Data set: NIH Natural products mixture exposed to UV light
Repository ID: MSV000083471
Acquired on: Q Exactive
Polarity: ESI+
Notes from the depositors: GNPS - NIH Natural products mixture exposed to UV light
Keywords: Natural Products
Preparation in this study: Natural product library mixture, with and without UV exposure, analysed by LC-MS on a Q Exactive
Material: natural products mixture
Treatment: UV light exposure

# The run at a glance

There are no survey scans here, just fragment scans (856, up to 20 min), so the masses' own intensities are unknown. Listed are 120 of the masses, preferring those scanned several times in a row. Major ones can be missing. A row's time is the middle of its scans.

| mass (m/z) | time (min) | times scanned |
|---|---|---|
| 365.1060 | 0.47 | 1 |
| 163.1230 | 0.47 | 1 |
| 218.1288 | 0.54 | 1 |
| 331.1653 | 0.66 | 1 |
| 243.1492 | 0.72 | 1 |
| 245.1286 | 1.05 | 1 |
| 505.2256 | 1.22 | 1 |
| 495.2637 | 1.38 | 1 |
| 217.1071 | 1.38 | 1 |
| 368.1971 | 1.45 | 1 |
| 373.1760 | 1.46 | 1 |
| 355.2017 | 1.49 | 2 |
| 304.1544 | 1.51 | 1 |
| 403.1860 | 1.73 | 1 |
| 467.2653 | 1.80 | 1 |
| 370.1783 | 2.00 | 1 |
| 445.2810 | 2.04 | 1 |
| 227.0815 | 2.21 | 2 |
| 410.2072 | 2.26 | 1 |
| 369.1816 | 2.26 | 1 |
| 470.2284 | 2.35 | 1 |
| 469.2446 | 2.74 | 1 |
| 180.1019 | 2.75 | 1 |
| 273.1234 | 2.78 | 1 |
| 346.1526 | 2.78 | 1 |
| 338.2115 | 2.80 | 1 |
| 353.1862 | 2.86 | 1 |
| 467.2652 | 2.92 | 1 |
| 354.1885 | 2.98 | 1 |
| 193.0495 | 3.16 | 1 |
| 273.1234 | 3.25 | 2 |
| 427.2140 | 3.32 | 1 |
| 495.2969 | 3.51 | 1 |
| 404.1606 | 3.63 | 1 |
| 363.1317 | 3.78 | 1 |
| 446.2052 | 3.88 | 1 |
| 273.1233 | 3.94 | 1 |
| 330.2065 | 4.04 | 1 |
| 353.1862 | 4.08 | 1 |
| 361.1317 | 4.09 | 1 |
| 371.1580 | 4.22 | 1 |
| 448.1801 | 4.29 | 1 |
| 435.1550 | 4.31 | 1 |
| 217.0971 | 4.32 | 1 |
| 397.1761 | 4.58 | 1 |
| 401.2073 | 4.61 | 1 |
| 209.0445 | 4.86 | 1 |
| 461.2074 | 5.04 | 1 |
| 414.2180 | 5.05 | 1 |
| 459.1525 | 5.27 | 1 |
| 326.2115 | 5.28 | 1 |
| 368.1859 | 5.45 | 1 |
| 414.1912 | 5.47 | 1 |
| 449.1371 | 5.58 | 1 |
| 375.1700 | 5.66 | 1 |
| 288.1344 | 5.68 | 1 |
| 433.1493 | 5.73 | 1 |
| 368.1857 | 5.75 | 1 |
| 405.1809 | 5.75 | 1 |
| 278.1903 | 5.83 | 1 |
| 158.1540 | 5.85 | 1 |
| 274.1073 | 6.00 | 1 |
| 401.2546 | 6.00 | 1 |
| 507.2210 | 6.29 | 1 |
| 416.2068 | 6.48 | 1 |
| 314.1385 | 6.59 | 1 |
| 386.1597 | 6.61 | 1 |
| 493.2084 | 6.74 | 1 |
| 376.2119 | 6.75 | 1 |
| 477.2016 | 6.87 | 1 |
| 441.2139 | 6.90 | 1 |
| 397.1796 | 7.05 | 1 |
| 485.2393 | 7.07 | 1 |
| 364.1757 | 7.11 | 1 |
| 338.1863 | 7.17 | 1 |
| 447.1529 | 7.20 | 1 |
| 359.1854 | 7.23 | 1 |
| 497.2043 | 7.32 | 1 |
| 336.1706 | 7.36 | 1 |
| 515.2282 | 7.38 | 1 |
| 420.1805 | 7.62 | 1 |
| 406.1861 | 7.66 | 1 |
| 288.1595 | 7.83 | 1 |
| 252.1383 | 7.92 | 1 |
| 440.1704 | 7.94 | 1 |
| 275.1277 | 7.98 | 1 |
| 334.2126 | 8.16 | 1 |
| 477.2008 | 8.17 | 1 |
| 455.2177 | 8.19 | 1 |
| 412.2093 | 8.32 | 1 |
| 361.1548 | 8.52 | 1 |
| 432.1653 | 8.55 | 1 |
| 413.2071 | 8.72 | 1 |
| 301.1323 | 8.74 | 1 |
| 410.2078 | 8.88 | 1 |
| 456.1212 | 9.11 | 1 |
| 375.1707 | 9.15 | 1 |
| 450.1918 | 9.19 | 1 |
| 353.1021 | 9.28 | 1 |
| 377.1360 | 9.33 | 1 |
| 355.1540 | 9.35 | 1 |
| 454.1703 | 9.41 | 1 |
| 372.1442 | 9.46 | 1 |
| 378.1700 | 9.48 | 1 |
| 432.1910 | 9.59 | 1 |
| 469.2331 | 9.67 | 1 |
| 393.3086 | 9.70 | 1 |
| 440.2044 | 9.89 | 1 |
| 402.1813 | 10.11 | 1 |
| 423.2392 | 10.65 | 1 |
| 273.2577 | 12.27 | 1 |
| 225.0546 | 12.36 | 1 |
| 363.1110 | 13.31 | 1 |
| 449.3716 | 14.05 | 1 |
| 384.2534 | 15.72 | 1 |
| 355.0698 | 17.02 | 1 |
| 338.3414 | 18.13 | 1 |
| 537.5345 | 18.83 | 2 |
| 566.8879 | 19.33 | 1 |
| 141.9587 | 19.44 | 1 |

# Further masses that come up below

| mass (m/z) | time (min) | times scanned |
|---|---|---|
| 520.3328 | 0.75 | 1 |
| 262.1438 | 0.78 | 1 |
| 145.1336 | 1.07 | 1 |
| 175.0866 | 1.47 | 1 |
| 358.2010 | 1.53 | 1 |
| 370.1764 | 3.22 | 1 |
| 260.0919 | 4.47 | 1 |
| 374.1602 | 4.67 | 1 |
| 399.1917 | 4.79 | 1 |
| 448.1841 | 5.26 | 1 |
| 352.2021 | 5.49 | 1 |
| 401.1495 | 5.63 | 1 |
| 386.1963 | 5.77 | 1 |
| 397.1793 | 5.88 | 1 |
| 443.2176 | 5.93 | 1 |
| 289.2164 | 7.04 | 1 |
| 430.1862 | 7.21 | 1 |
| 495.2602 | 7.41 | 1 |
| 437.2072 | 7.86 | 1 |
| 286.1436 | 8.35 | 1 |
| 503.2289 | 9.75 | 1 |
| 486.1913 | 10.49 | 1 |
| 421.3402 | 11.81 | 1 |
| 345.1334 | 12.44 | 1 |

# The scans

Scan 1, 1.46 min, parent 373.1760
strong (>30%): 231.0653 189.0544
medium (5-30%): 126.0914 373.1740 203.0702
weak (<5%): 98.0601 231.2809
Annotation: [M+H]+ of C20H24N2O5; best candidate, uncertain: Cc1c(CCC(=O)NCCCN2CCCC2=O)c(=O)oc2cc(O)ccc12. Estimated probability 0.50. Likely class: Coumarins and derivatives.
Fragment ions: m/z 373.1740 precursor; m/z 231.0653 C13H11O4+; m/z 203.0702 C12H11O3+; m/z 189.0544 C11H9O3+; m/z 126.0914 C7H12NO+
Candidates for C20H24N2O5 [M+H]+, with the chance of each: Cc1c(CCC(=O)NCCCN2CCCC2=O)c(=O)oc2cc(O)ccc12 50%; none of these 50%

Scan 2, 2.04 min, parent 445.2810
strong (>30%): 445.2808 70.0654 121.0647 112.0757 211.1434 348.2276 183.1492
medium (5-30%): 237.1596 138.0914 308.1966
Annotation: [M+H]+ of C24H36N4O4; probably COc1ccccc1CNC(=O)C(NC(=O)C1CCN(C(=O)C2CCCN2)CC1)C(C)C or a near isomer. Estimated probability 0.88. Likely class: Carboxylic acids and derivatives.
Fragment ions: m/z 445.2808 precursor; m/z 348.2276 C19H30N3O3+; m/z 308.1966 C16H26N3O3+; m/z 237.1596 C13H21N2O2+; m/z 211.1434 C11H19N2O2+; m/z 183.1492 C10H19N2O+; m/z 138.0914 C8H12NO+; m/z 121.0647 C8H9O+; m/z 112.0757 C6H10NO+; m/z 70.0654 C4H8N+
Candidates for C24H36N4O4 [M+H]+, with the chance of each: COc1ccccc1CNC(=O)C(NC(=O)C1CCN(C(=O)C2CCCN2)CC1)C(C)C 35%; none of these 65%

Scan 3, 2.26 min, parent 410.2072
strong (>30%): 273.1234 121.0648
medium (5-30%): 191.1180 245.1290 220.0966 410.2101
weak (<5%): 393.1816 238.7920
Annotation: [M+H]+ of C23H27N3O4; best candidate, uncertain: COc1ccccc1CNC(=O)CCC(=O)N1CC2CC(C1)c1cccc(=O)n1C2. Estimated probability 0.51. Likely class: Lupin alkaloids.
Fragment ions: m/z 410.2101 precursor; m/z 273.1234 C15H17N2O3+; m/z 245.1290 C14H17N2O2+; m/z 220.0966 C12H14NO3+; m/z 191.1180 C11H15N2O+; m/z 121.0648 C8H9O+
Candidates for C23H27N3O4 [M+H]+, with the chance of each: COc1ccccc1CNC(=O)CCC(=O)N1CC2CC(C1)c1cccc(=O)n1C2 51%; none of these 49%

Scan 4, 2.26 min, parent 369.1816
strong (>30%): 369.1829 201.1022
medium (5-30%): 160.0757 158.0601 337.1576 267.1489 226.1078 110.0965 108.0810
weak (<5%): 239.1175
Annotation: Tentative: Mitraphylline (C21H24N2O4, [M+H]+), COC(=O)C1=COC(C)C2CN3CCC4(C(=O)Nc5ccccc54)C3CC12, or a close isomer. Class: Indolizidines.
Fragment ions: m/z 369.1829 precursor; m/z 267.1489 C17H19N2O+; m/z 239.1175 C15H15N2O+; m/z 201.1022 C12H13N2O+; m/z 160.0757 C10H10NO+; m/z 158.0601 C10H8NO+; m/z 110.0965 C7H12N+; m/z 108.0810 C7H10N+

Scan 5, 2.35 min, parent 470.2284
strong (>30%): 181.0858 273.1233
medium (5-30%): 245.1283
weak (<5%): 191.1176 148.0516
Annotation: [M+H]+ of C25H31N3O6; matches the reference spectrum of c1(OC)cc(CNC(=O)CCC(=O)N2CC3CC(C2)c2cccc(=O)n2C3)cc(OC)c1OC. No standard was run, so an isomer is possible. (Lupin alkaloids).
Fragment ions: m/z 273.1233 C15H17N2O3+ (*C(=O)CCC(=O)N1CC2CC(C1)c1cccc(=O)n1C2); m/z 245.1283 C14H17N2O2+ (*CCC(=O)N1CC2CC(C1)c1cccc(=O)n1C2); m/z 191.1176 C11H15N2O+ (*N1CC2CC(C1)c1cccc(=O)n1C2); m/z 181.0858 C10H13O3+ (*Cc1cc(OC)c(OC)c(OC)c1)

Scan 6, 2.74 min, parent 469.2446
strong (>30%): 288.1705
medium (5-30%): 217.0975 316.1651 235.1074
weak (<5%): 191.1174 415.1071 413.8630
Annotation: Tentatively COc1ccc(NC(=O)C(NC(=O)N2CC3CC(C2)c2cccc(=O)n2C3)C(C)C)cc1OC or a related isomer (C25H32N4O5, [M+H]+). Estimated probability 0.52. Likely class: Lupin alkaloids.
Fragment ions: m/z 316.1651 C17H22N3O3+; m/z 288.1705 C16H22N3O2+; m/z 235.1074 C12H15N2O3+; m/z 217.0975 C12H13N2O2+
Candidates for C25H32N4O5 [M+H]+, with the chance of each: COc1ccc(NC(=O)C(NC(=O)N2CC3CC(C2)c2cccc(=O)n2C3)C(C)C)cc1OC 18%; COc1cc(NC(=O)C(NC(=O)N2CC3CC(C2)c2cccc(=O)n2C3)C(C)C)cc(OC)c1 (in silico) 5%; none of these 77%

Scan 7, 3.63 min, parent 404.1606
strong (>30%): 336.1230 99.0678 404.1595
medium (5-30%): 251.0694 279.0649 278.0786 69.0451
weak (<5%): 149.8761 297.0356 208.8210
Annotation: O=C(COc1ccc2c(-c3ccccc3)cc(=O)oc2c1)NCCCn1ccnc1 or a close isomer (C23H21N3O4, [M+H]+). Estimated probability 0.92.
Fragment ions: m/z 404.1595 precursor; m/z 336.1230 C20H18NO4+; m/z 279.0649 C17H11O4+; m/z 251.0694 C16H11O3+; m/z 69.0451 C3H5N2+
Candidates for C23H21N3O4 [M+H]+, with the chance of each: O=C(COc1ccc2c(-c3ccccc3)cc(=O)oc2c1)NCCCn1ccnc1 18%; O=C(COc1ccc2c(=O)c(-c3ccccc3)coc2c1)NCCCn1ccnc1 5%; none of these 77%

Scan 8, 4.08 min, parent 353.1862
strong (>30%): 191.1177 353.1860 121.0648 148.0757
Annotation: [M+H]+ of C21H24N2O3, probably COc1ccc(CCC(=O)N2CC3CC(C2)c2cccc(=O)n2C3)cc1. Estimated probability 0.85. Likely class: Lupin alkaloids.
Fragment ions: m/z 353.1860 precursor; m/z 191.1177 C11H15N2O+ (*N1CC2CC(C1)c1cccc(=O)n1C2); m/z 148.0757 C9H10NO+; m/z 121.0648 C8H9O+ methoxybenzyl
Candidates for C21H24N2O3 [M+H]+, with the chance of each: COc1ccc(CCC(=O)N2CC3CC(C2)c2cccc(=O)n2C3)cc1 85%; none of these 15%

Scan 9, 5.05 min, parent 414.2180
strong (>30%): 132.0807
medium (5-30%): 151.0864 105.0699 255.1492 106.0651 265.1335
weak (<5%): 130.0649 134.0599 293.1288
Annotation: [M+H]+ of C26H27N3O2; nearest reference CC(NC(=O)C(NC(=O)C1Cc2ccccc2CN1)c1ccccc1)c1ccccc1, or a close isomer. Class: Carboxylic acids and derivatives.
Fragment ions: m/z 265.1335 C17H17N2O+; m/z 255.1492 C16H19N2O+; m/z 151.0864 C8H11N2O+; m/z 134.0599 C8H8NO+; m/z 132.0807 C9H10N+; m/z 130.0649 C9H8N+; m/z 106.0651 C7H8N+; m/z 105.0699 C8H9+

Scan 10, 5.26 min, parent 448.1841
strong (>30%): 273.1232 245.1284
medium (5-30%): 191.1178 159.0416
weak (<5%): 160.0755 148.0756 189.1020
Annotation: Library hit: c1cc2n(c(=O)c1)CC1CC2CN(C(=O)CCC(=O)NCc2cccc(C(F)(F)F)c2)C1; C23H24F3N3O3; [M+H]+.
Fragment ions: m/z 273.1232 C15H17N2O3+ (*C(=O)CCC(=O)N1CC2CC(C1)c1cccc(=O)n1C2); m/z 245.1284 C14H17N2O2+ (*CCC(=O)N1CC2CC(C1)c1cccc(=O)n1C2); m/z 191.1178 C11H15N2O+ (*N1CC2CC(C1)c1cccc(=O)n1C2); m/z 189.1020 C11H13N2O+ (*N1CC2CC(C1)c1cccc(=O)n1C2); m/z 160.0755 C10H10NO+; m/z 159.0416 C8H6F3+ (*Cc1cccc(C(F)(F)F)c1); m/z 148.0756 C9H10NO+

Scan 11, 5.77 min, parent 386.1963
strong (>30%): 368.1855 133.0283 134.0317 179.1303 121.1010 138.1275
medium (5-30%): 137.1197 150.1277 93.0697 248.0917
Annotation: [M+H]+ of C22H27NO5; probably Cc1c(C)c2ccc(OCC(=O)N3CCC4(O)CCCCC4C3)cc2oc1=O or a near isomer. Estimated probability 0.80. Likely class: Coumarins and derivatives.
Fragment ions: m/z 368.1855 C22H26NO4+; m/z 248.0917 C13H14NO4+; m/z 179.1303 C11H17NO+•; m/z 150.1277 C10H16N+; m/z 138.1275 C9H16N+; m/z 133.0283 C8H5O2+; m/z 121.1010 C9H13+; m/z 93.0697 C7H9+

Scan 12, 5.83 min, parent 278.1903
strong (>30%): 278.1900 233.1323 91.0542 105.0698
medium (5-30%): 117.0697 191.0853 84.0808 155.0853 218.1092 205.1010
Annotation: Amitriptyline, C20H23N, [M+H]+, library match (level 2). SMILES CN(C)CCC=C1c2ccccc2CCc2ccccc21. Compound class: Dibenzocycloheptenes.
Fragment ions: m/z 278.1900 precursor; m/z 233.1323 C18H17+; m/z 218.1092 C17H14+•; m/z 205.1010 C16H13+ (*C=C1c2ccccc2CCc2ccccc21); m/z 191.0853 C15H11+; m/z 155.0853 C12H11+; m/z 117.0697 C9H9+; m/z 105.0698 C8H9+; m/z 91.0542 C7H7+ benzyl/tropylium; m/z 84.0808 C5H10N+

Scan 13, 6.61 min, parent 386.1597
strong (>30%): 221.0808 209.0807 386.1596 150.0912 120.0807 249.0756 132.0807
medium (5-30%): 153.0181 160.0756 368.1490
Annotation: Level 3: C21H23NO6 | [M+H]+ | CC1(C)CC(=O)c2c(O)cc(OCC(=O)Nc3ccc(CCO)cc3)cc2O1 or isomer. (Benzopyrans).
Fragment ions: m/z 386.1596 precursor; m/z 368.1490 C21H22NO5+; m/z 249.0756 C13H13O5+; m/z 221.0808 C12H13O4+; m/z 209.0807 C11H13O4+; m/z 160.0756 C10H10NO+; m/z 153.0181 C7H5O4+; m/z 150.0912 C9H12NO+; m/z 132.0807 C9H10N+; m/z 120.0807 C8H10N+

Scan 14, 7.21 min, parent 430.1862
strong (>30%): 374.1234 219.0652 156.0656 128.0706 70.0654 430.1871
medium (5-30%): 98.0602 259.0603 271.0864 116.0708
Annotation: Level 3: C23H27NO7 | [M+H]+ | Cc1c(C)c2c(OCC(=O)N3CCCC3C(=O)O)cc3c(c2oc1=O)CCC(C)(C)O3 or isomer. Class: Coumarins and derivatives.
Fragment ions: m/z 430.1871 precursor; m/z 374.1234 C19H20NO7+; m/z 259.0603 C14H11O5+; m/z 219.0652 C12H11O4+; m/z 156.0656 C7H10NO3+; m/z 128.0706 C6H10NO2+; m/z 116.0708 C5H10NO2+; m/z 98.0602 C5H8NO+

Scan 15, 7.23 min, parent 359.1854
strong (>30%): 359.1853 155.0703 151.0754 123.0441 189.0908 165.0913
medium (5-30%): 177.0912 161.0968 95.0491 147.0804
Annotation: [M+H]+ of C21H26O5; best candidate, uncertain: C=CCC12CC(OC)C(=O)C=C1OC(c1ccc(OC)c(OC)c1)C2C. Estimated probability 0.59. Likely class: Benzene and substituted derivatives.
Fragment ions: m/z 359.1853 precursor; m/z 189.0908 C12H13O2+; m/z 177.0912 C11H13O2+; m/z 165.0913 C10H13O2+; m/z 161.0968 C11H13O+; m/z 155.0703 C8H11O3+; m/z 151.0754 C9H11O2+; m/z 147.0804 C10H11O+; m/z 123.0441 C7H7O2+; m/z 95.0491 C6H7O+
Candidates for C21H26O5 [M+H]+, with the chance of each: C=CCC12CC(OC)C(=O)C=C1OC(c1ccc(OC)c(OC)c1)C2C 59%; Kadsurenin C, C=CCC1=CC2(OC)C(C)C(c3ccc(OC)c(OC)c3)C(C1=O)C2O 4%; none of these 37%

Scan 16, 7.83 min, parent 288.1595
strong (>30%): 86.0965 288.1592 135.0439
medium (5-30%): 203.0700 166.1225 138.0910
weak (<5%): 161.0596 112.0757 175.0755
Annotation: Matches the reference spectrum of Piperanine. Formula C17H21NO3, ion [M+H]+, structure O=C(C=CCCc1ccc2c(c1)OCO2)N1CCCCC1. Stereochemistry is not determined. Belongs to Benzodioxoles.
Fragment ions: m/z 288.1592 precursor; m/z 203.0700 C12H11O3+ (*C(=O)C=CCCc1ccc2c(c1)OCO2); m/z 161.0596 C10H9O2+; m/z 135.0439 C8H7O2+ methylenedioxybenzyl or methoxybenzoyl; m/z 112.0757 C6H10NO+ (*C(=O)N1CCCCC1); m/z 86.0965 C5H12N+ (*N1CCCCC1)

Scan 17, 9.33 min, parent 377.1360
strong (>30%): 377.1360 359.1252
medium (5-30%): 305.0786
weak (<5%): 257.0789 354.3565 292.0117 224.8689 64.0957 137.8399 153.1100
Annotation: Tentatively Xanthoangelol D, C=C(C)C(O)Cc1c(OC)ccc(C(=O)C=Cc2ccc(O)cc2)c1O or a related isomer (C21H22O5, [M+Na]+). This ion alone may not settle the call. Estimated probability 0.60.
Fragment ions: m/z 377.1360 precursor; m/z 359.1252 C21H20NaO4+; m/z 305.0786 C17H14NaO4+; m/z 257.0789 C13H14NaO4+

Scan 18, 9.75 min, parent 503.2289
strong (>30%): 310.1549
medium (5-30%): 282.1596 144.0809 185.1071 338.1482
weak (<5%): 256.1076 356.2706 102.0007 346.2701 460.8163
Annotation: [M+H]+ of C28H30N4O5; probably CC(C)C(C(=O)NC(Cc1ccccc1)C(=O)O)N1C(=O)N2CCc3c([nH]c4ccccc34)C2(C)C1=O or a near isomer. Estimated probability 0.80. Likely class: Carboxylic acids and derivatives.
Fragment ions: m/z 310.1549 C18H20N3O2+; m/z 282.1596 C17H20N3O+; m/z 185.1071 C12H13N2+; m/z 144.0809 C10H10N+
Candidates for C28H30N4O5 [M+H]+, with the chance of each: CC(C)C(C(=O)NC(Cc1ccccc1)C(=O)O)N1C(=O)N2CCc3c([nH]c4ccccc34)C2(C)C1=O 43%; none of these 57%

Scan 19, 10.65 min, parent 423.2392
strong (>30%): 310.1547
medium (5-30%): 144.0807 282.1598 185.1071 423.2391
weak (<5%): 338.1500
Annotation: [M+H]+ of C24H30N4O3; probably CC(C)C(C(=O)NC1CCCC1)N1C(=O)N2CCc3c([nH]c4ccccc34)C2(C)C1=O or a near isomer. Estimated probability 0.80. Likely class: Carboxylic acids and derivatives.
Fragment ions: m/z 423.2391 precursor; m/z 338.1500 C19H20N3O3+; m/z 310.1547 C18H20N3O2+; m/z 282.1598 C17H20N3O+; m/z 185.1071 C12H13N2+; m/z 144.0807 C10H10N+

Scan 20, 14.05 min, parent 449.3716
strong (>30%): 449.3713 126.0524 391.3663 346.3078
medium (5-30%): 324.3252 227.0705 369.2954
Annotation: Tentatively carboxymethyl-dimethyl-[3-(octadecanoylamino)propyl]azanium, CCCCCCCCCCCCCCCCCC(=O)NCCC[N+](C)(C)CC(=O)[O-] or a related isomer (C25H50N2O3, [M+Na]+). Estimated probability 0.58.
Fragment ions: m/z 449.3713 precursor; m/z 391.3663 C23H48N2NaO+; m/z 346.3078 C21H41NNaO+; m/z 324.3252 C21H42NO+; m/z 126.0524 C4H9NNaO2+

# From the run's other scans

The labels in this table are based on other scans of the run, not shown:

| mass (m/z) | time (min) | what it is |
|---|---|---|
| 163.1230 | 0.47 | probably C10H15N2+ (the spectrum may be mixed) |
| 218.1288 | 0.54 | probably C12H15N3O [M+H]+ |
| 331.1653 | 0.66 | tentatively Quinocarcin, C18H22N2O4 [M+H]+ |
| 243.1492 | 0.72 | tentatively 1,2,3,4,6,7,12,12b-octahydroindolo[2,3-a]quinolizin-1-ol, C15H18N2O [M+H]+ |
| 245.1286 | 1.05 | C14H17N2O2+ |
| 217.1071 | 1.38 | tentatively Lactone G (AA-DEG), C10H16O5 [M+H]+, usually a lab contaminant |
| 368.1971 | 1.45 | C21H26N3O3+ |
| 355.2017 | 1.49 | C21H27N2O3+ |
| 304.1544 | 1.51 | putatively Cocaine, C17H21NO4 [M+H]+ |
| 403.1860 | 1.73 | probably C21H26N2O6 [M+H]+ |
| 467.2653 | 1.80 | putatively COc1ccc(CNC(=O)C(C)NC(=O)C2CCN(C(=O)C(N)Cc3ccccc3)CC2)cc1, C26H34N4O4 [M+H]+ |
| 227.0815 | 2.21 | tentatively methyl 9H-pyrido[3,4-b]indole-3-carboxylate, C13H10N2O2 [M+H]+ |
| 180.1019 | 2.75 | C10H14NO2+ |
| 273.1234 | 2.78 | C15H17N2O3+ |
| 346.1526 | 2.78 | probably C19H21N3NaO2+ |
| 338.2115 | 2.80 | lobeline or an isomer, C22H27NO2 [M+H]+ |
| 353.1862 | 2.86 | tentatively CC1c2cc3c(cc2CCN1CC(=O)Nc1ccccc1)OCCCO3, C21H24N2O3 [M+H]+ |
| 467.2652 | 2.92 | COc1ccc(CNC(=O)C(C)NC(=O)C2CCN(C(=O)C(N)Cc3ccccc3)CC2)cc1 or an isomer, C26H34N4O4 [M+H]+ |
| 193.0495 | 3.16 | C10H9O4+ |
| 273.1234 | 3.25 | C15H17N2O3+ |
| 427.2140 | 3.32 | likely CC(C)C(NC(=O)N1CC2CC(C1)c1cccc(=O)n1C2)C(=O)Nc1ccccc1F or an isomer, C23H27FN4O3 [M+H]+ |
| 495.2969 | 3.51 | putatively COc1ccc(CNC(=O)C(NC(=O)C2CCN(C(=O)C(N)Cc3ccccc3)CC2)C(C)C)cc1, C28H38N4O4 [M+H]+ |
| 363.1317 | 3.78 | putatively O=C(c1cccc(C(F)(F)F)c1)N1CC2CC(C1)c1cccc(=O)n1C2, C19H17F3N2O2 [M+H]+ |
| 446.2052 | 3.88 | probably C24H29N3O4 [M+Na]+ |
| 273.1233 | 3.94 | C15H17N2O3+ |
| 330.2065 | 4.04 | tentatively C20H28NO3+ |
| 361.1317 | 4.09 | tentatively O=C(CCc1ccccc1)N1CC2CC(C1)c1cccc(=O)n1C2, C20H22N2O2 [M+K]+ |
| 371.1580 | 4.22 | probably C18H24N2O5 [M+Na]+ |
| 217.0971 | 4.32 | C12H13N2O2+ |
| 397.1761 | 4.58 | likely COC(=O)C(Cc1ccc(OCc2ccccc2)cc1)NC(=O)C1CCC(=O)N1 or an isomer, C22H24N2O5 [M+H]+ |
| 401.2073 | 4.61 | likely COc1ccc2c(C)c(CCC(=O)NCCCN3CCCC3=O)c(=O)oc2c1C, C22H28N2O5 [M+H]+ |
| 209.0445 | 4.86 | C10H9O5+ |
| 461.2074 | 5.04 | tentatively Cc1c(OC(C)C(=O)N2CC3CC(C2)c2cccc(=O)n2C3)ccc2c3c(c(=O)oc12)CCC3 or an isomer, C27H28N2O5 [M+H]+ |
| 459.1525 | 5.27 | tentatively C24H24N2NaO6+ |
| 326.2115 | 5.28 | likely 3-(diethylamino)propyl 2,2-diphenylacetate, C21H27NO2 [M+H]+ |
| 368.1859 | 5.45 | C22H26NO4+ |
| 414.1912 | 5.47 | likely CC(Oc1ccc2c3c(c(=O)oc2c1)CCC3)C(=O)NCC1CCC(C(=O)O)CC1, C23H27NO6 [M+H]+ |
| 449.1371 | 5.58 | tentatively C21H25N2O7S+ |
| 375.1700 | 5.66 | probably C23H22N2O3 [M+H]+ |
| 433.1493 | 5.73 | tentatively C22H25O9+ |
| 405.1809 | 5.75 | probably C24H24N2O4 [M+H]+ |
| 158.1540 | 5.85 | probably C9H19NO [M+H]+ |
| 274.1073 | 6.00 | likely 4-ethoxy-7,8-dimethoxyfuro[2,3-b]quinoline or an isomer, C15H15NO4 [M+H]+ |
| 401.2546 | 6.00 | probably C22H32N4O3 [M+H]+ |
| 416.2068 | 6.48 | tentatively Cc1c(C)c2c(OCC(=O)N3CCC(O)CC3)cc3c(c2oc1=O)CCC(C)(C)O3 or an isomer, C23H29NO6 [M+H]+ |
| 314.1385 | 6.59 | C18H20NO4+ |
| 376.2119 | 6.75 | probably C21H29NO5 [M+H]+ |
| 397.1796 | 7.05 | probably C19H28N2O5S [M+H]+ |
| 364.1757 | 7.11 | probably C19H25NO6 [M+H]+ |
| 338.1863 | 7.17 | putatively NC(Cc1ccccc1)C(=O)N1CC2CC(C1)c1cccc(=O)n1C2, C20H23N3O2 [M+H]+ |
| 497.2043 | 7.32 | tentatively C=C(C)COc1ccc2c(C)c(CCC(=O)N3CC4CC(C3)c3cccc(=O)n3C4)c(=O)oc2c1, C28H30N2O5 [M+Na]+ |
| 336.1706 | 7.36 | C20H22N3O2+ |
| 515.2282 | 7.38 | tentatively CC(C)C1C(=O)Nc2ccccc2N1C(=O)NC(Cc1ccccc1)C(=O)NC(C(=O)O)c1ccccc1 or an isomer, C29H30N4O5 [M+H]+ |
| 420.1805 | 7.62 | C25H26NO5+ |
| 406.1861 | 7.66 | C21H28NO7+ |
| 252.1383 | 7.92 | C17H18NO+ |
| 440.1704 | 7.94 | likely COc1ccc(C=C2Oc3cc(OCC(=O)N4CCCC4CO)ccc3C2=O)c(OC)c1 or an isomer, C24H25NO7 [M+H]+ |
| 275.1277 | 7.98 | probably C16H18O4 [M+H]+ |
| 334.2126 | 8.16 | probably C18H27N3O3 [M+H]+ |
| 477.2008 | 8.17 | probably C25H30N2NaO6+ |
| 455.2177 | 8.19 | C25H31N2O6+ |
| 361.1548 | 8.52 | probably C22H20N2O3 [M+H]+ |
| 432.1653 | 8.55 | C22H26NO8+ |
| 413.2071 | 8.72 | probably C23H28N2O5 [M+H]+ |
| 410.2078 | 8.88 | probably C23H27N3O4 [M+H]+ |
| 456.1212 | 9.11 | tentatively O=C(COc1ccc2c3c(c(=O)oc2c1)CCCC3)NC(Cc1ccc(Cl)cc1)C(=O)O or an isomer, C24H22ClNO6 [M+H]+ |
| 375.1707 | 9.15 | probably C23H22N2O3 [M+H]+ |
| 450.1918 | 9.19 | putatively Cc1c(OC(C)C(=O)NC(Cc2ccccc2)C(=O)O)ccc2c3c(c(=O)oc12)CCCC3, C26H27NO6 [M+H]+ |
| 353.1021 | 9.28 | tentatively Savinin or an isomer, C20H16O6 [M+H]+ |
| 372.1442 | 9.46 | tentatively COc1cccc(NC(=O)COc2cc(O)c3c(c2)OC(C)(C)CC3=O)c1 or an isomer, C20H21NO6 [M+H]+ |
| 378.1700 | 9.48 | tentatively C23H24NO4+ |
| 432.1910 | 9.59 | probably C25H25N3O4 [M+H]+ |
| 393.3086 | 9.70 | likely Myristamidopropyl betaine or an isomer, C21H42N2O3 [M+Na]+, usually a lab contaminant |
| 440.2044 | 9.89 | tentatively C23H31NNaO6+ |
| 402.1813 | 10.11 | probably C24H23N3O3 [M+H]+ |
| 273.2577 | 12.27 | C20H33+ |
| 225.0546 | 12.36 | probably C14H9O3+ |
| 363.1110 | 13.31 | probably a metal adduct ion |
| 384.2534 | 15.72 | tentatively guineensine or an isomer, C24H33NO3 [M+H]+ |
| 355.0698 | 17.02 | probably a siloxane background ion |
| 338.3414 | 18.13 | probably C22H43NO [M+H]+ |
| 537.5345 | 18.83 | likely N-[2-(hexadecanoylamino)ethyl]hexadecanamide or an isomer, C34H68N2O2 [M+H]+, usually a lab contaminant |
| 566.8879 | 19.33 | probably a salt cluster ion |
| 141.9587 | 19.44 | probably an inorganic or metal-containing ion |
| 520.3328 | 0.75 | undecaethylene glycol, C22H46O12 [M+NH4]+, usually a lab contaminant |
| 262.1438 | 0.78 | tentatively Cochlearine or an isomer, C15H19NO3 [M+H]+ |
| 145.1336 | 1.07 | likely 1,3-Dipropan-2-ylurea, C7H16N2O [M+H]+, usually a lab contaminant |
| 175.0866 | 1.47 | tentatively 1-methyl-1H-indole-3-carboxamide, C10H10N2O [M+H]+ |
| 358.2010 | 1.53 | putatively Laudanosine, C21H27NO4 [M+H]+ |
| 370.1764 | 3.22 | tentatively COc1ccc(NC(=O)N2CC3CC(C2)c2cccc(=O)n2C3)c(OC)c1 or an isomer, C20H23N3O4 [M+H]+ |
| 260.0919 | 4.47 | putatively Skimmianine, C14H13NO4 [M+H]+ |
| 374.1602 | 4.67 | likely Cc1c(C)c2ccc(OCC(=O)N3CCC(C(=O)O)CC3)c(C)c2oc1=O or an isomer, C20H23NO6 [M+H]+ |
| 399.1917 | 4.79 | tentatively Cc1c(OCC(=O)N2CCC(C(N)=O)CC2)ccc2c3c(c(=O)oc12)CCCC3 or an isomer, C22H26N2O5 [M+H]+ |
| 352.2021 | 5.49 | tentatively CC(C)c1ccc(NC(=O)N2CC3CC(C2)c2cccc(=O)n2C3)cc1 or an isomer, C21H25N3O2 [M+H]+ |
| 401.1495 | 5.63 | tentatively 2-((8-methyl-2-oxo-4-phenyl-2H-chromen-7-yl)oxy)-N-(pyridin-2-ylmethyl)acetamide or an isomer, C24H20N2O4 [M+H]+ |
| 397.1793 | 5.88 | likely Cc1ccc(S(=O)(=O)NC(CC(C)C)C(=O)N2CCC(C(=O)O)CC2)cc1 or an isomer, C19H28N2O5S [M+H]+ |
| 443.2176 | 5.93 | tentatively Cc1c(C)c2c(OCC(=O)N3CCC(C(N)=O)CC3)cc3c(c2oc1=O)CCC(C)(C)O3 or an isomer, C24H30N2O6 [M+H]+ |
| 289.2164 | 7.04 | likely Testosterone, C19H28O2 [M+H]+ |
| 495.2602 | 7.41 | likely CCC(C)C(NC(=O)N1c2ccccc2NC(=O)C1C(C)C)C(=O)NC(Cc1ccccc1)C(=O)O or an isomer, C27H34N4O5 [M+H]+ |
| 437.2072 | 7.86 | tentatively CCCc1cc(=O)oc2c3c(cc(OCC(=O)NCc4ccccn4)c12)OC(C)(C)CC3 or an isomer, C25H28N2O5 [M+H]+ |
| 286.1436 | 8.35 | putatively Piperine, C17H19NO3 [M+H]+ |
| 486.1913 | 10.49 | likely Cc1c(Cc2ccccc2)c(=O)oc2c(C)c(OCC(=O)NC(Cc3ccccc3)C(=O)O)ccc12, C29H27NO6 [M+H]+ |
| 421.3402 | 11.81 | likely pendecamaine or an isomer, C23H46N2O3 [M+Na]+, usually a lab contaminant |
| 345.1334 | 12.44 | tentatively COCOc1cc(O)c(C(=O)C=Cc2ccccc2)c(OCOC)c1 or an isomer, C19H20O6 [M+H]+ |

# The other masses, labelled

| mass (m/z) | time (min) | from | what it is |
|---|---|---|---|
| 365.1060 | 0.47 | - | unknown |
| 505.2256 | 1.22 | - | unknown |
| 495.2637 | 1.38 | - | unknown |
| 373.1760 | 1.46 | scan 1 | tentatively Cc1c(CCC(=O)NCCCN2CCCC2=O)c(=O)oc2cc(O)ccc12, C20H24N2O5 [M+H]+ |
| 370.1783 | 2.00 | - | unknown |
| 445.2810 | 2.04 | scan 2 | likely COc1ccccc1CNC(=O)C(NC(=O)C1CCN(C(=O)C2CCCN2)CC1)C(C)C or an isomer, C24H36N4O4 [M+H]+ |
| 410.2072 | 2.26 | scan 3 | tentatively COc1ccccc1CNC(=O)CCC(=O)N1CC2CC(C1)c1cccc(=O)n1C2, C23H27N3O4 [M+H]+ |
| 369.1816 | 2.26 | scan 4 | tentatively Mitraphylline or an isomer, C21H24N2O4 [M+H]+ |
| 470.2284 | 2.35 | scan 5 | putatively COc1cc(CNC(=O)CCC(=O)N2CC3CC(C2)c2cccc(=O)n2C3)cc(OC)c1OC, C25H31N3O6 [M+H]+ |
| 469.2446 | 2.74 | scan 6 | tentatively COc1ccc(NC(=O)C(NC(=O)N2CC3CC(C2)c2cccc(=O)n2C3)C(C)C)cc1OC or an isomer, C25H32N4O5 [M+H]+ |
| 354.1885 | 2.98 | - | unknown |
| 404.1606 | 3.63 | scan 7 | O=C(COc1ccc2c(-c3ccccc3)cc(=O)oc2c1)NCCCn1ccnc1 or an isomer, C23H21N3O4 [M+H]+ |
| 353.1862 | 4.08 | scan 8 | likely COc1ccc(CCC(=O)N2CC3CC(C2)c2cccc(=O)n2C3)cc1, C21H24N2O3 [M+H]+ |
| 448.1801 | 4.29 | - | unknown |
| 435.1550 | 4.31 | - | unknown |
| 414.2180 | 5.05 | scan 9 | tentatively CC(NC(=O)C(NC(=O)C1Cc2ccccc2CN1)c1ccccc1)c1ccccc1 or an isomer, C26H27N3O2 [M+H]+ |
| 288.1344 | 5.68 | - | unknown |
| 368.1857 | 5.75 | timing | probably [M+H-H2O]+ of the molecule that gives 386.1963 (C22H27NO5) |
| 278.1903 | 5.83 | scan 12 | putatively Amitriptyline, C20H23N [M+H]+ |
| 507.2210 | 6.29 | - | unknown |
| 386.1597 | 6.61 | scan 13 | tentatively CC1(C)CC(=O)c2c(O)cc(OCC(=O)Nc3ccc(CCO)cc3)cc2O1 or an isomer, C21H23NO6 [M+H]+ |
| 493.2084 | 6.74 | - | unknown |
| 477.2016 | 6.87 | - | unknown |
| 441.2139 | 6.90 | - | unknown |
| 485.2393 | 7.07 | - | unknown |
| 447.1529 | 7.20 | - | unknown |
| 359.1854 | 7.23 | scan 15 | tentatively C=CCC12CC(OC)C(=O)C=C1OC(c1ccc(OC)c(OC)c1)C2C, C21H26O5 [M+H]+ |
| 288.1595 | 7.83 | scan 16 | putatively Piperanine, C17H21NO3 [M+H]+ |
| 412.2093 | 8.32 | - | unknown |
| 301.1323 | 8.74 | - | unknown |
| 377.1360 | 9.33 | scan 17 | tentatively Xanthoangelol D or an isomer, C21H22O5 [M+Na]+ |
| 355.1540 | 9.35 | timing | probably [M+H]+ of the molecule that gives 377.1360 (tentatively Xanthoangelol D or an isomer) |
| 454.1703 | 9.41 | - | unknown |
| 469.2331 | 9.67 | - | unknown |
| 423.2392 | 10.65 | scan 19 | likely CC(C)C(C(=O)NC1CCCC1)N1C(=O)N2CCc3c([nH]c4ccccc34)C2(C)C1=O or an isomer, C24H30N4O3 [M+H]+ |
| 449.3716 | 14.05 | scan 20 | tentatively carboxymethyl-dimethyl-[3-(octadecanoylamino)propyl]azanium or an isomer, C25H50N2O3 [M+Na]+, usually a lab contaminant |
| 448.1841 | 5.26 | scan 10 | putatively O=C(CCC(=O)N1CC2CC(C1)c1cccc(=O)n1C2)NCc1cccc(C(F)(F)F)c1, C23H24F3N3O3 [M+H]+ |
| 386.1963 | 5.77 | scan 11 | likely Cc1c(C)c2ccc(OCC(=O)N3CCC4(O)CCCCC4C3)cc2oc1=O or an isomer, C22H27NO5 [M+H]+ |
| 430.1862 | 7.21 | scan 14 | tentatively Cc1c(C)c2c(OCC(=O)N3CCCC3C(=O)O)cc3c(c2oc1=O)CCC(C)(C)O3 or an isomer, C23H27NO7 [M+H]+ |
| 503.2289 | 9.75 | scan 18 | likely CC(C)C(C(=O)NC(Cc1ccccc1)C(=O)O)N1C(=O)N2CCc3c([nH]c4ccccc34)C2(C)C1=O or an isomer, C28H30N4O5 [M+H]+ |

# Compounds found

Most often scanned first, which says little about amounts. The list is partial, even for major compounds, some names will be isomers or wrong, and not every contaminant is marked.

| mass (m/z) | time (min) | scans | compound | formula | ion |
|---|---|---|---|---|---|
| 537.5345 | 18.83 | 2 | likely N-[2-(hexadecanoylamino)ethyl]hexadecanamide or an isomer, usually a lab contaminant | C34H68N2O2 | [M+H]+ |
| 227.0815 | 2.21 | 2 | tentatively methyl 9H-pyrido[3,4-b]indole-3-carboxylate | C13H10N2O2 | [M+H]+ |
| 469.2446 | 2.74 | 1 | tentatively COc1ccc(NC(=O)C(NC(=O)N2CC3CC(C2)c2cccc(=O)n2C3)C(C)C)cc1OC or an isomer | C25H32N4O5 | [M+H]+ |
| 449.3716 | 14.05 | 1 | tentatively carboxymethyl-dimethyl-[3-(octadecanoylamino)propyl]azanium or an isomer, usually a lab contaminant | C25H50N2O3 | [M+Na]+ |
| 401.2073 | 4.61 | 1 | likely COc1ccc2c(C)c(CCC(=O)NCCCN3CCCC3=O)c(=O)oc2c1C | C22H28N2O5 | [M+H]+ |
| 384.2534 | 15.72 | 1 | tentatively guineensine or an isomer | C24H33NO3 | [M+H]+ |
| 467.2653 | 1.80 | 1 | putatively COc1ccc(CNC(=O)C(C)NC(=O)C2CCN(C(=O)C(N)Cc3ccccc3)CC2)cc1 | C26H34N4O4 | [M+H]+ |
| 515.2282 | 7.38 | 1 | tentatively CC(C)C1C(=O)Nc2ccccc2N1C(=O)NC(Cc1ccccc1)C(=O)NC(C(=O)O)c1ccccc1 or an isomer | C29H30N4O5 | [M+H]+ |
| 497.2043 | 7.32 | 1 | tentatively C=C(C)COc1ccc2c(C)c(CCC(=O)N3CC4CC(C3)c3cccc(=O)n3C4)c(=O)oc2c1 | C28H30N2O5 | [M+Na]+ |
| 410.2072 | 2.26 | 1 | tentatively COc1ccccc1CNC(=O)CCC(=O)N1CC2CC(C1)c1cccc(=O)n1C2 | C23H27N3O4 | [M+H]+ |
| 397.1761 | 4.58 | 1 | likely COC(=O)C(Cc1ccc(OCc2ccccc2)cc1)NC(=O)C1CCC(=O)N1 or an isomer | C22H24N2O5 | [M+H]+ |
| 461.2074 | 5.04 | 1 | tentatively Cc1c(OC(C)C(=O)N2CC3CC(C2)c2cccc(=O)n2C3)ccc2c3c(c(=O)oc12)CCC3 or an isomer | C27H28N2O5 | [M+H]+ |
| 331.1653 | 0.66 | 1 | tentatively Quinocarcin | C18H22N2O4 | [M+H]+ |
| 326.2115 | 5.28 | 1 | likely 3-(diethylamino)propyl 2,2-diphenylacetate | C21H27NO2 | [M+H]+ |
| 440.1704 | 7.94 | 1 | likely COc1ccc(C=C2Oc3cc(OCC(=O)N4CCCC4CO)ccc3C2=O)c(OC)c1 or an isomer | C24H25NO7 | [M+H]+ |
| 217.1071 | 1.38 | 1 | tentatively Lactone G (AA-DEG), usually a lab contaminant | C10H16O5 | [M+H]+ |
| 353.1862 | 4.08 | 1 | likely COc1ccc(CCC(=O)N2CC3CC(C2)c2cccc(=O)n2C3)cc1 | C21H24N2O3 | [M+H]+ |
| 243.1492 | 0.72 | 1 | tentatively 1,2,3,4,6,7,12,12b-octahydroindolo[2,3-a]quinolizin-1-ol | C15H18N2O | [M+H]+ |
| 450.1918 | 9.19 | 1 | putatively Cc1c(OC(C)C(=O)NC(Cc2ccccc2)C(=O)O)ccc2c3c(c(=O)oc12)CCCC3 | C26H27NO6 | [M+H]+ |
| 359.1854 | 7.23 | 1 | tentatively C=CCC12CC(OC)C(=O)C=C1OC(c1ccc(OC)c(OC)c1)C2C | C21H26O5 | [M+H]+ |
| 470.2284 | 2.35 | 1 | putatively COc1cc(CNC(=O)CCC(=O)N2CC3CC(C2)c2cccc(=O)n2C3)cc(OC)c1OC | C25H31N3O6 | [M+H]+ |
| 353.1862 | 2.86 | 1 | tentatively CC1c2cc3c(cc2CCN1CC(=O)Nc1ccccc1)OCCCO3 | C21H24N2O3 | [M+H]+ |
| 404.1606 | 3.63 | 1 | O=C(COc1ccc2c(-c3ccccc3)cc(=O)oc2c1)NCCCn1ccnc1 or an isomer | C23H21N3O4 | [M+H]+ |
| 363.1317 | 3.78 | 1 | putatively O=C(c1cccc(C(F)(F)F)c1)N1CC2CC(C1)c1cccc(=O)n1C2 | C19H17F3N2O2 | [M+H]+ |
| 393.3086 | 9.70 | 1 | likely Myristamidopropyl betaine or an isomer, usually a lab contaminant | C21H42N2O3 | [M+Na]+ |
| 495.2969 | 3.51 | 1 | putatively COc1ccc(CNC(=O)C(NC(=O)C2CCN(C(=O)C(N)Cc3ccccc3)CC2)C(C)C)cc1 | C28H38N4O4 | [M+H]+ |
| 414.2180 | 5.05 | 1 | tentatively CC(NC(=O)C(NC(=O)C1Cc2ccccc2CN1)c1ccccc1)c1ccccc1 or an isomer | C26H27N3O2 | [M+H]+ |
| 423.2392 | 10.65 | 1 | likely CC(C)C(C(=O)NC1CCCC1)N1C(=O)N2CCc3c([nH]c4ccccc34)C2(C)C1=O or an isomer | C24H30N4O3 | [M+H]+ |
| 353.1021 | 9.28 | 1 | tentatively Savinin or an isomer | C20H16O6 | [M+H]+ |
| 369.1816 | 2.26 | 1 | tentatively Mitraphylline or an isomer | C21H24N2O4 | [M+H]+ |
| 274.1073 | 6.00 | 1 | likely 4-ethoxy-7,8-dimethoxyfuro[2,3-b]quinoline or an isomer | C15H15NO4 | [M+H]+ |
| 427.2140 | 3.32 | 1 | likely CC(C)C(NC(=O)N1CC2CC(C1)c1cccc(=O)n1C2)C(=O)Nc1ccccc1F or an isomer | C23H27FN4O3 | [M+H]+ |
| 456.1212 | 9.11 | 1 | tentatively O=C(COc1ccc2c3c(c(=O)oc2c1)CCCC3)NC(Cc1ccc(Cl)cc1)C(=O)O or an isomer | C24H22ClNO6 | [M+H]+ |
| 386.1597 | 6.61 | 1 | tentatively CC1(C)CC(=O)c2c(O)cc(OCC(=O)Nc3ccc(CCO)cc3)cc2O1 or an isomer | C21H23NO6 | [M+H]+ |
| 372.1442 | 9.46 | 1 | tentatively COc1cccc(NC(=O)COc2cc(O)c3c(c2)OC(C)(C)CC3=O)c1 or an isomer | C20H21NO6 | [M+H]+ |
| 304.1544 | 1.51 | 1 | putatively Cocaine | C17H21NO4 | [M+H]+ |
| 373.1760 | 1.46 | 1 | tentatively Cc1c(CCC(=O)NCCCN2CCCC2=O)c(=O)oc2cc(O)ccc12 | C20H24N2O5 | [M+H]+ |
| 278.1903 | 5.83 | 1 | putatively Amitriptyline | C20H23N | [M+H]+ |
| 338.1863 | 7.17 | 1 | putatively NC(Cc1ccccc1)C(=O)N1CC2CC(C1)c1cccc(=O)n1C2 | C20H23N3O2 | [M+H]+ |
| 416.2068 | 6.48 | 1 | tentatively Cc1c(C)c2c(OCC(=O)N3CCC(O)CC3)cc3c(c2oc1=O)CCC(C)(C)O3 or an isomer | C23H29NO6 | [M+H]+ |
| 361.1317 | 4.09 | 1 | tentatively O=C(CCc1ccccc1)N1CC2CC(C1)c1cccc(=O)n1C2 | C20H22N2O2 | [M+K]+ |
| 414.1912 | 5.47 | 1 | likely CC(Oc1ccc2c3c(c(=O)oc2c1)CCC3)C(=O)NCC1CCC(C(=O)O)CC1 | C23H27NO6 | [M+H]+ |
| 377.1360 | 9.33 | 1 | tentatively Xanthoangelol D or an isomer | C21H22O5 | [M+Na]+ |
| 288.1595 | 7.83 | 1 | putatively Piperanine | C17H21NO3 | [M+H]+ |
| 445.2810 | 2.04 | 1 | likely COc1ccccc1CNC(=O)C(NC(=O)C1CCN(C(=O)C2CCCN2)CC1)C(C)C or an isomer | C24H36N4O4 | [M+H]+ |
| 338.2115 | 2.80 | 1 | lobeline or an isomer | C22H27NO2 | [M+H]+ |
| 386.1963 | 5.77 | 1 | likely Cc1c(C)c2ccc(OCC(=O)N3CCC4(O)CCCCC4C3)cc2oc1=O or an isomer | C22H27NO5 | [M+H]+ |
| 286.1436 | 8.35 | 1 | putatively Piperine | C17H19NO3 | [M+H]+ |
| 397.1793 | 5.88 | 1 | likely Cc1ccc(S(=O)(=O)NC(CC(C)C)C(=O)N2CCC(C(=O)O)CC2)cc1 or an isomer | C19H28N2O5S | [M+H]+ |
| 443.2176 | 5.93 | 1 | tentatively Cc1c(C)c2c(OCC(=O)N3CCC(C(N)=O)CC3)cc3c(c2oc1=O)CCC(C)(C)O3 or an isomer | C24H30N2O6 | [M+H]+ |
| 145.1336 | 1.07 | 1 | likely 1,3-Dipropan-2-ylurea, usually a lab contaminant | C7H16N2O | [M+H]+ |
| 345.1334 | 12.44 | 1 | tentatively COCOc1cc(O)c(C(=O)C=Cc2ccccc2)c(OCOC)c1 or an isomer | C19H20O6 | [M+H]+ |
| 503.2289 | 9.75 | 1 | likely CC(C)C(C(=O)NC(Cc1ccccc1)C(=O)O)N1C(=O)N2CCc3c([nH]c4ccccc34)C2(C)C1=O or an isomer | C28H30N4O5 | [M+H]+ |
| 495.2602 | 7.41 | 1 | likely CCC(C)C(NC(=O)N1c2ccccc2NC(=O)C1C(C)C)C(=O)NC(Cc1ccccc1)C(=O)O or an isomer | C27H34N4O5 | [M+H]+ |
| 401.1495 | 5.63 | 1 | tentatively 2-((8-methyl-2-oxo-4-phenyl-2H-chromen-7-yl)oxy)-N-(pyridin-2-ylmethyl)acetamide or an isomer | C24H20N2O4 | [M+H]+ |
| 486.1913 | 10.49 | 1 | likely Cc1c(Cc2ccccc2)c(=O)oc2c(C)c(OCC(=O)NC(Cc3ccccc3)C(=O)O)ccc12 | C29H27NO6 | [M+H]+ |
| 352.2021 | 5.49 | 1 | tentatively CC(C)c1ccc(NC(=O)N2CC3CC(C2)c2cccc(=O)n2C3)cc1 or an isomer | C21H25N3O2 | [M+H]+ |
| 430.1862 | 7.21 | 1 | tentatively Cc1c(C)c2c(OCC(=O)N3CCCC3C(=O)O)cc3c(c2oc1=O)CCC(C)(C)O3 or an isomer | C23H27NO7 | [M+H]+ |
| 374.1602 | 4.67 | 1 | likely Cc1c(C)c2ccc(OCC(=O)N3CCC(C(=O)O)CC3)c(C)c2oc1=O or an isomer | C20H23NO6 | [M+H]+ |
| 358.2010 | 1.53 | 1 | putatively Laudanosine | C21H27NO4 | [M+H]+ |
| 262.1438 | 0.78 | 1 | tentatively Cochlearine or an isomer | C15H19NO3 | [M+H]+ |
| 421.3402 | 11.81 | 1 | likely pendecamaine or an isomer, usually a lab contaminant | C23H46N2O3 | [M+Na]+ |
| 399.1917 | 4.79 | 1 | tentatively Cc1c(OCC(=O)N2CCC(C(N)=O)CC2)ccc2c3c(c(=O)oc12)CCCC3 or an isomer | C22H26N2O5 | [M+H]+ |
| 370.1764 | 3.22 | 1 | tentatively COc1ccc(NC(=O)N2CC3CC(C2)c2cccc(=O)n2C3)c(OC)c1 or an isomer | C20H23N3O4 | [M+H]+ |
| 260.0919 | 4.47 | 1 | putatively Skimmianine | C14H13NO4 | [M+H]+ |
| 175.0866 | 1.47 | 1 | tentatively 1-methyl-1H-indole-3-carboxamide | C10H10N2O | [M+H]+ |
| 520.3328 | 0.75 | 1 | undecaethylene glycol, usually a lab contaminant | C22H46O12 | [M+NH4]+ |
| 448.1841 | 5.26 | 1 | putatively O=C(CCC(=O)N1CC2CC(C1)c1cccc(=O)n1C2)NCc1cccc(C(F)(F)F)c1 | C23H24F3N3O3 | [M+H]+ |
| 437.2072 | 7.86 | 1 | tentatively CCCc1cc(=O)oc2c3c(cc(OCC(=O)NCc4ccccn4)c12)OC(C)(C)CC3 or an isomer | C25H28N2O5 | [M+H]+ |
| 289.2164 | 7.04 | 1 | likely Testosterone | C19H28O2 | [M+H]+ |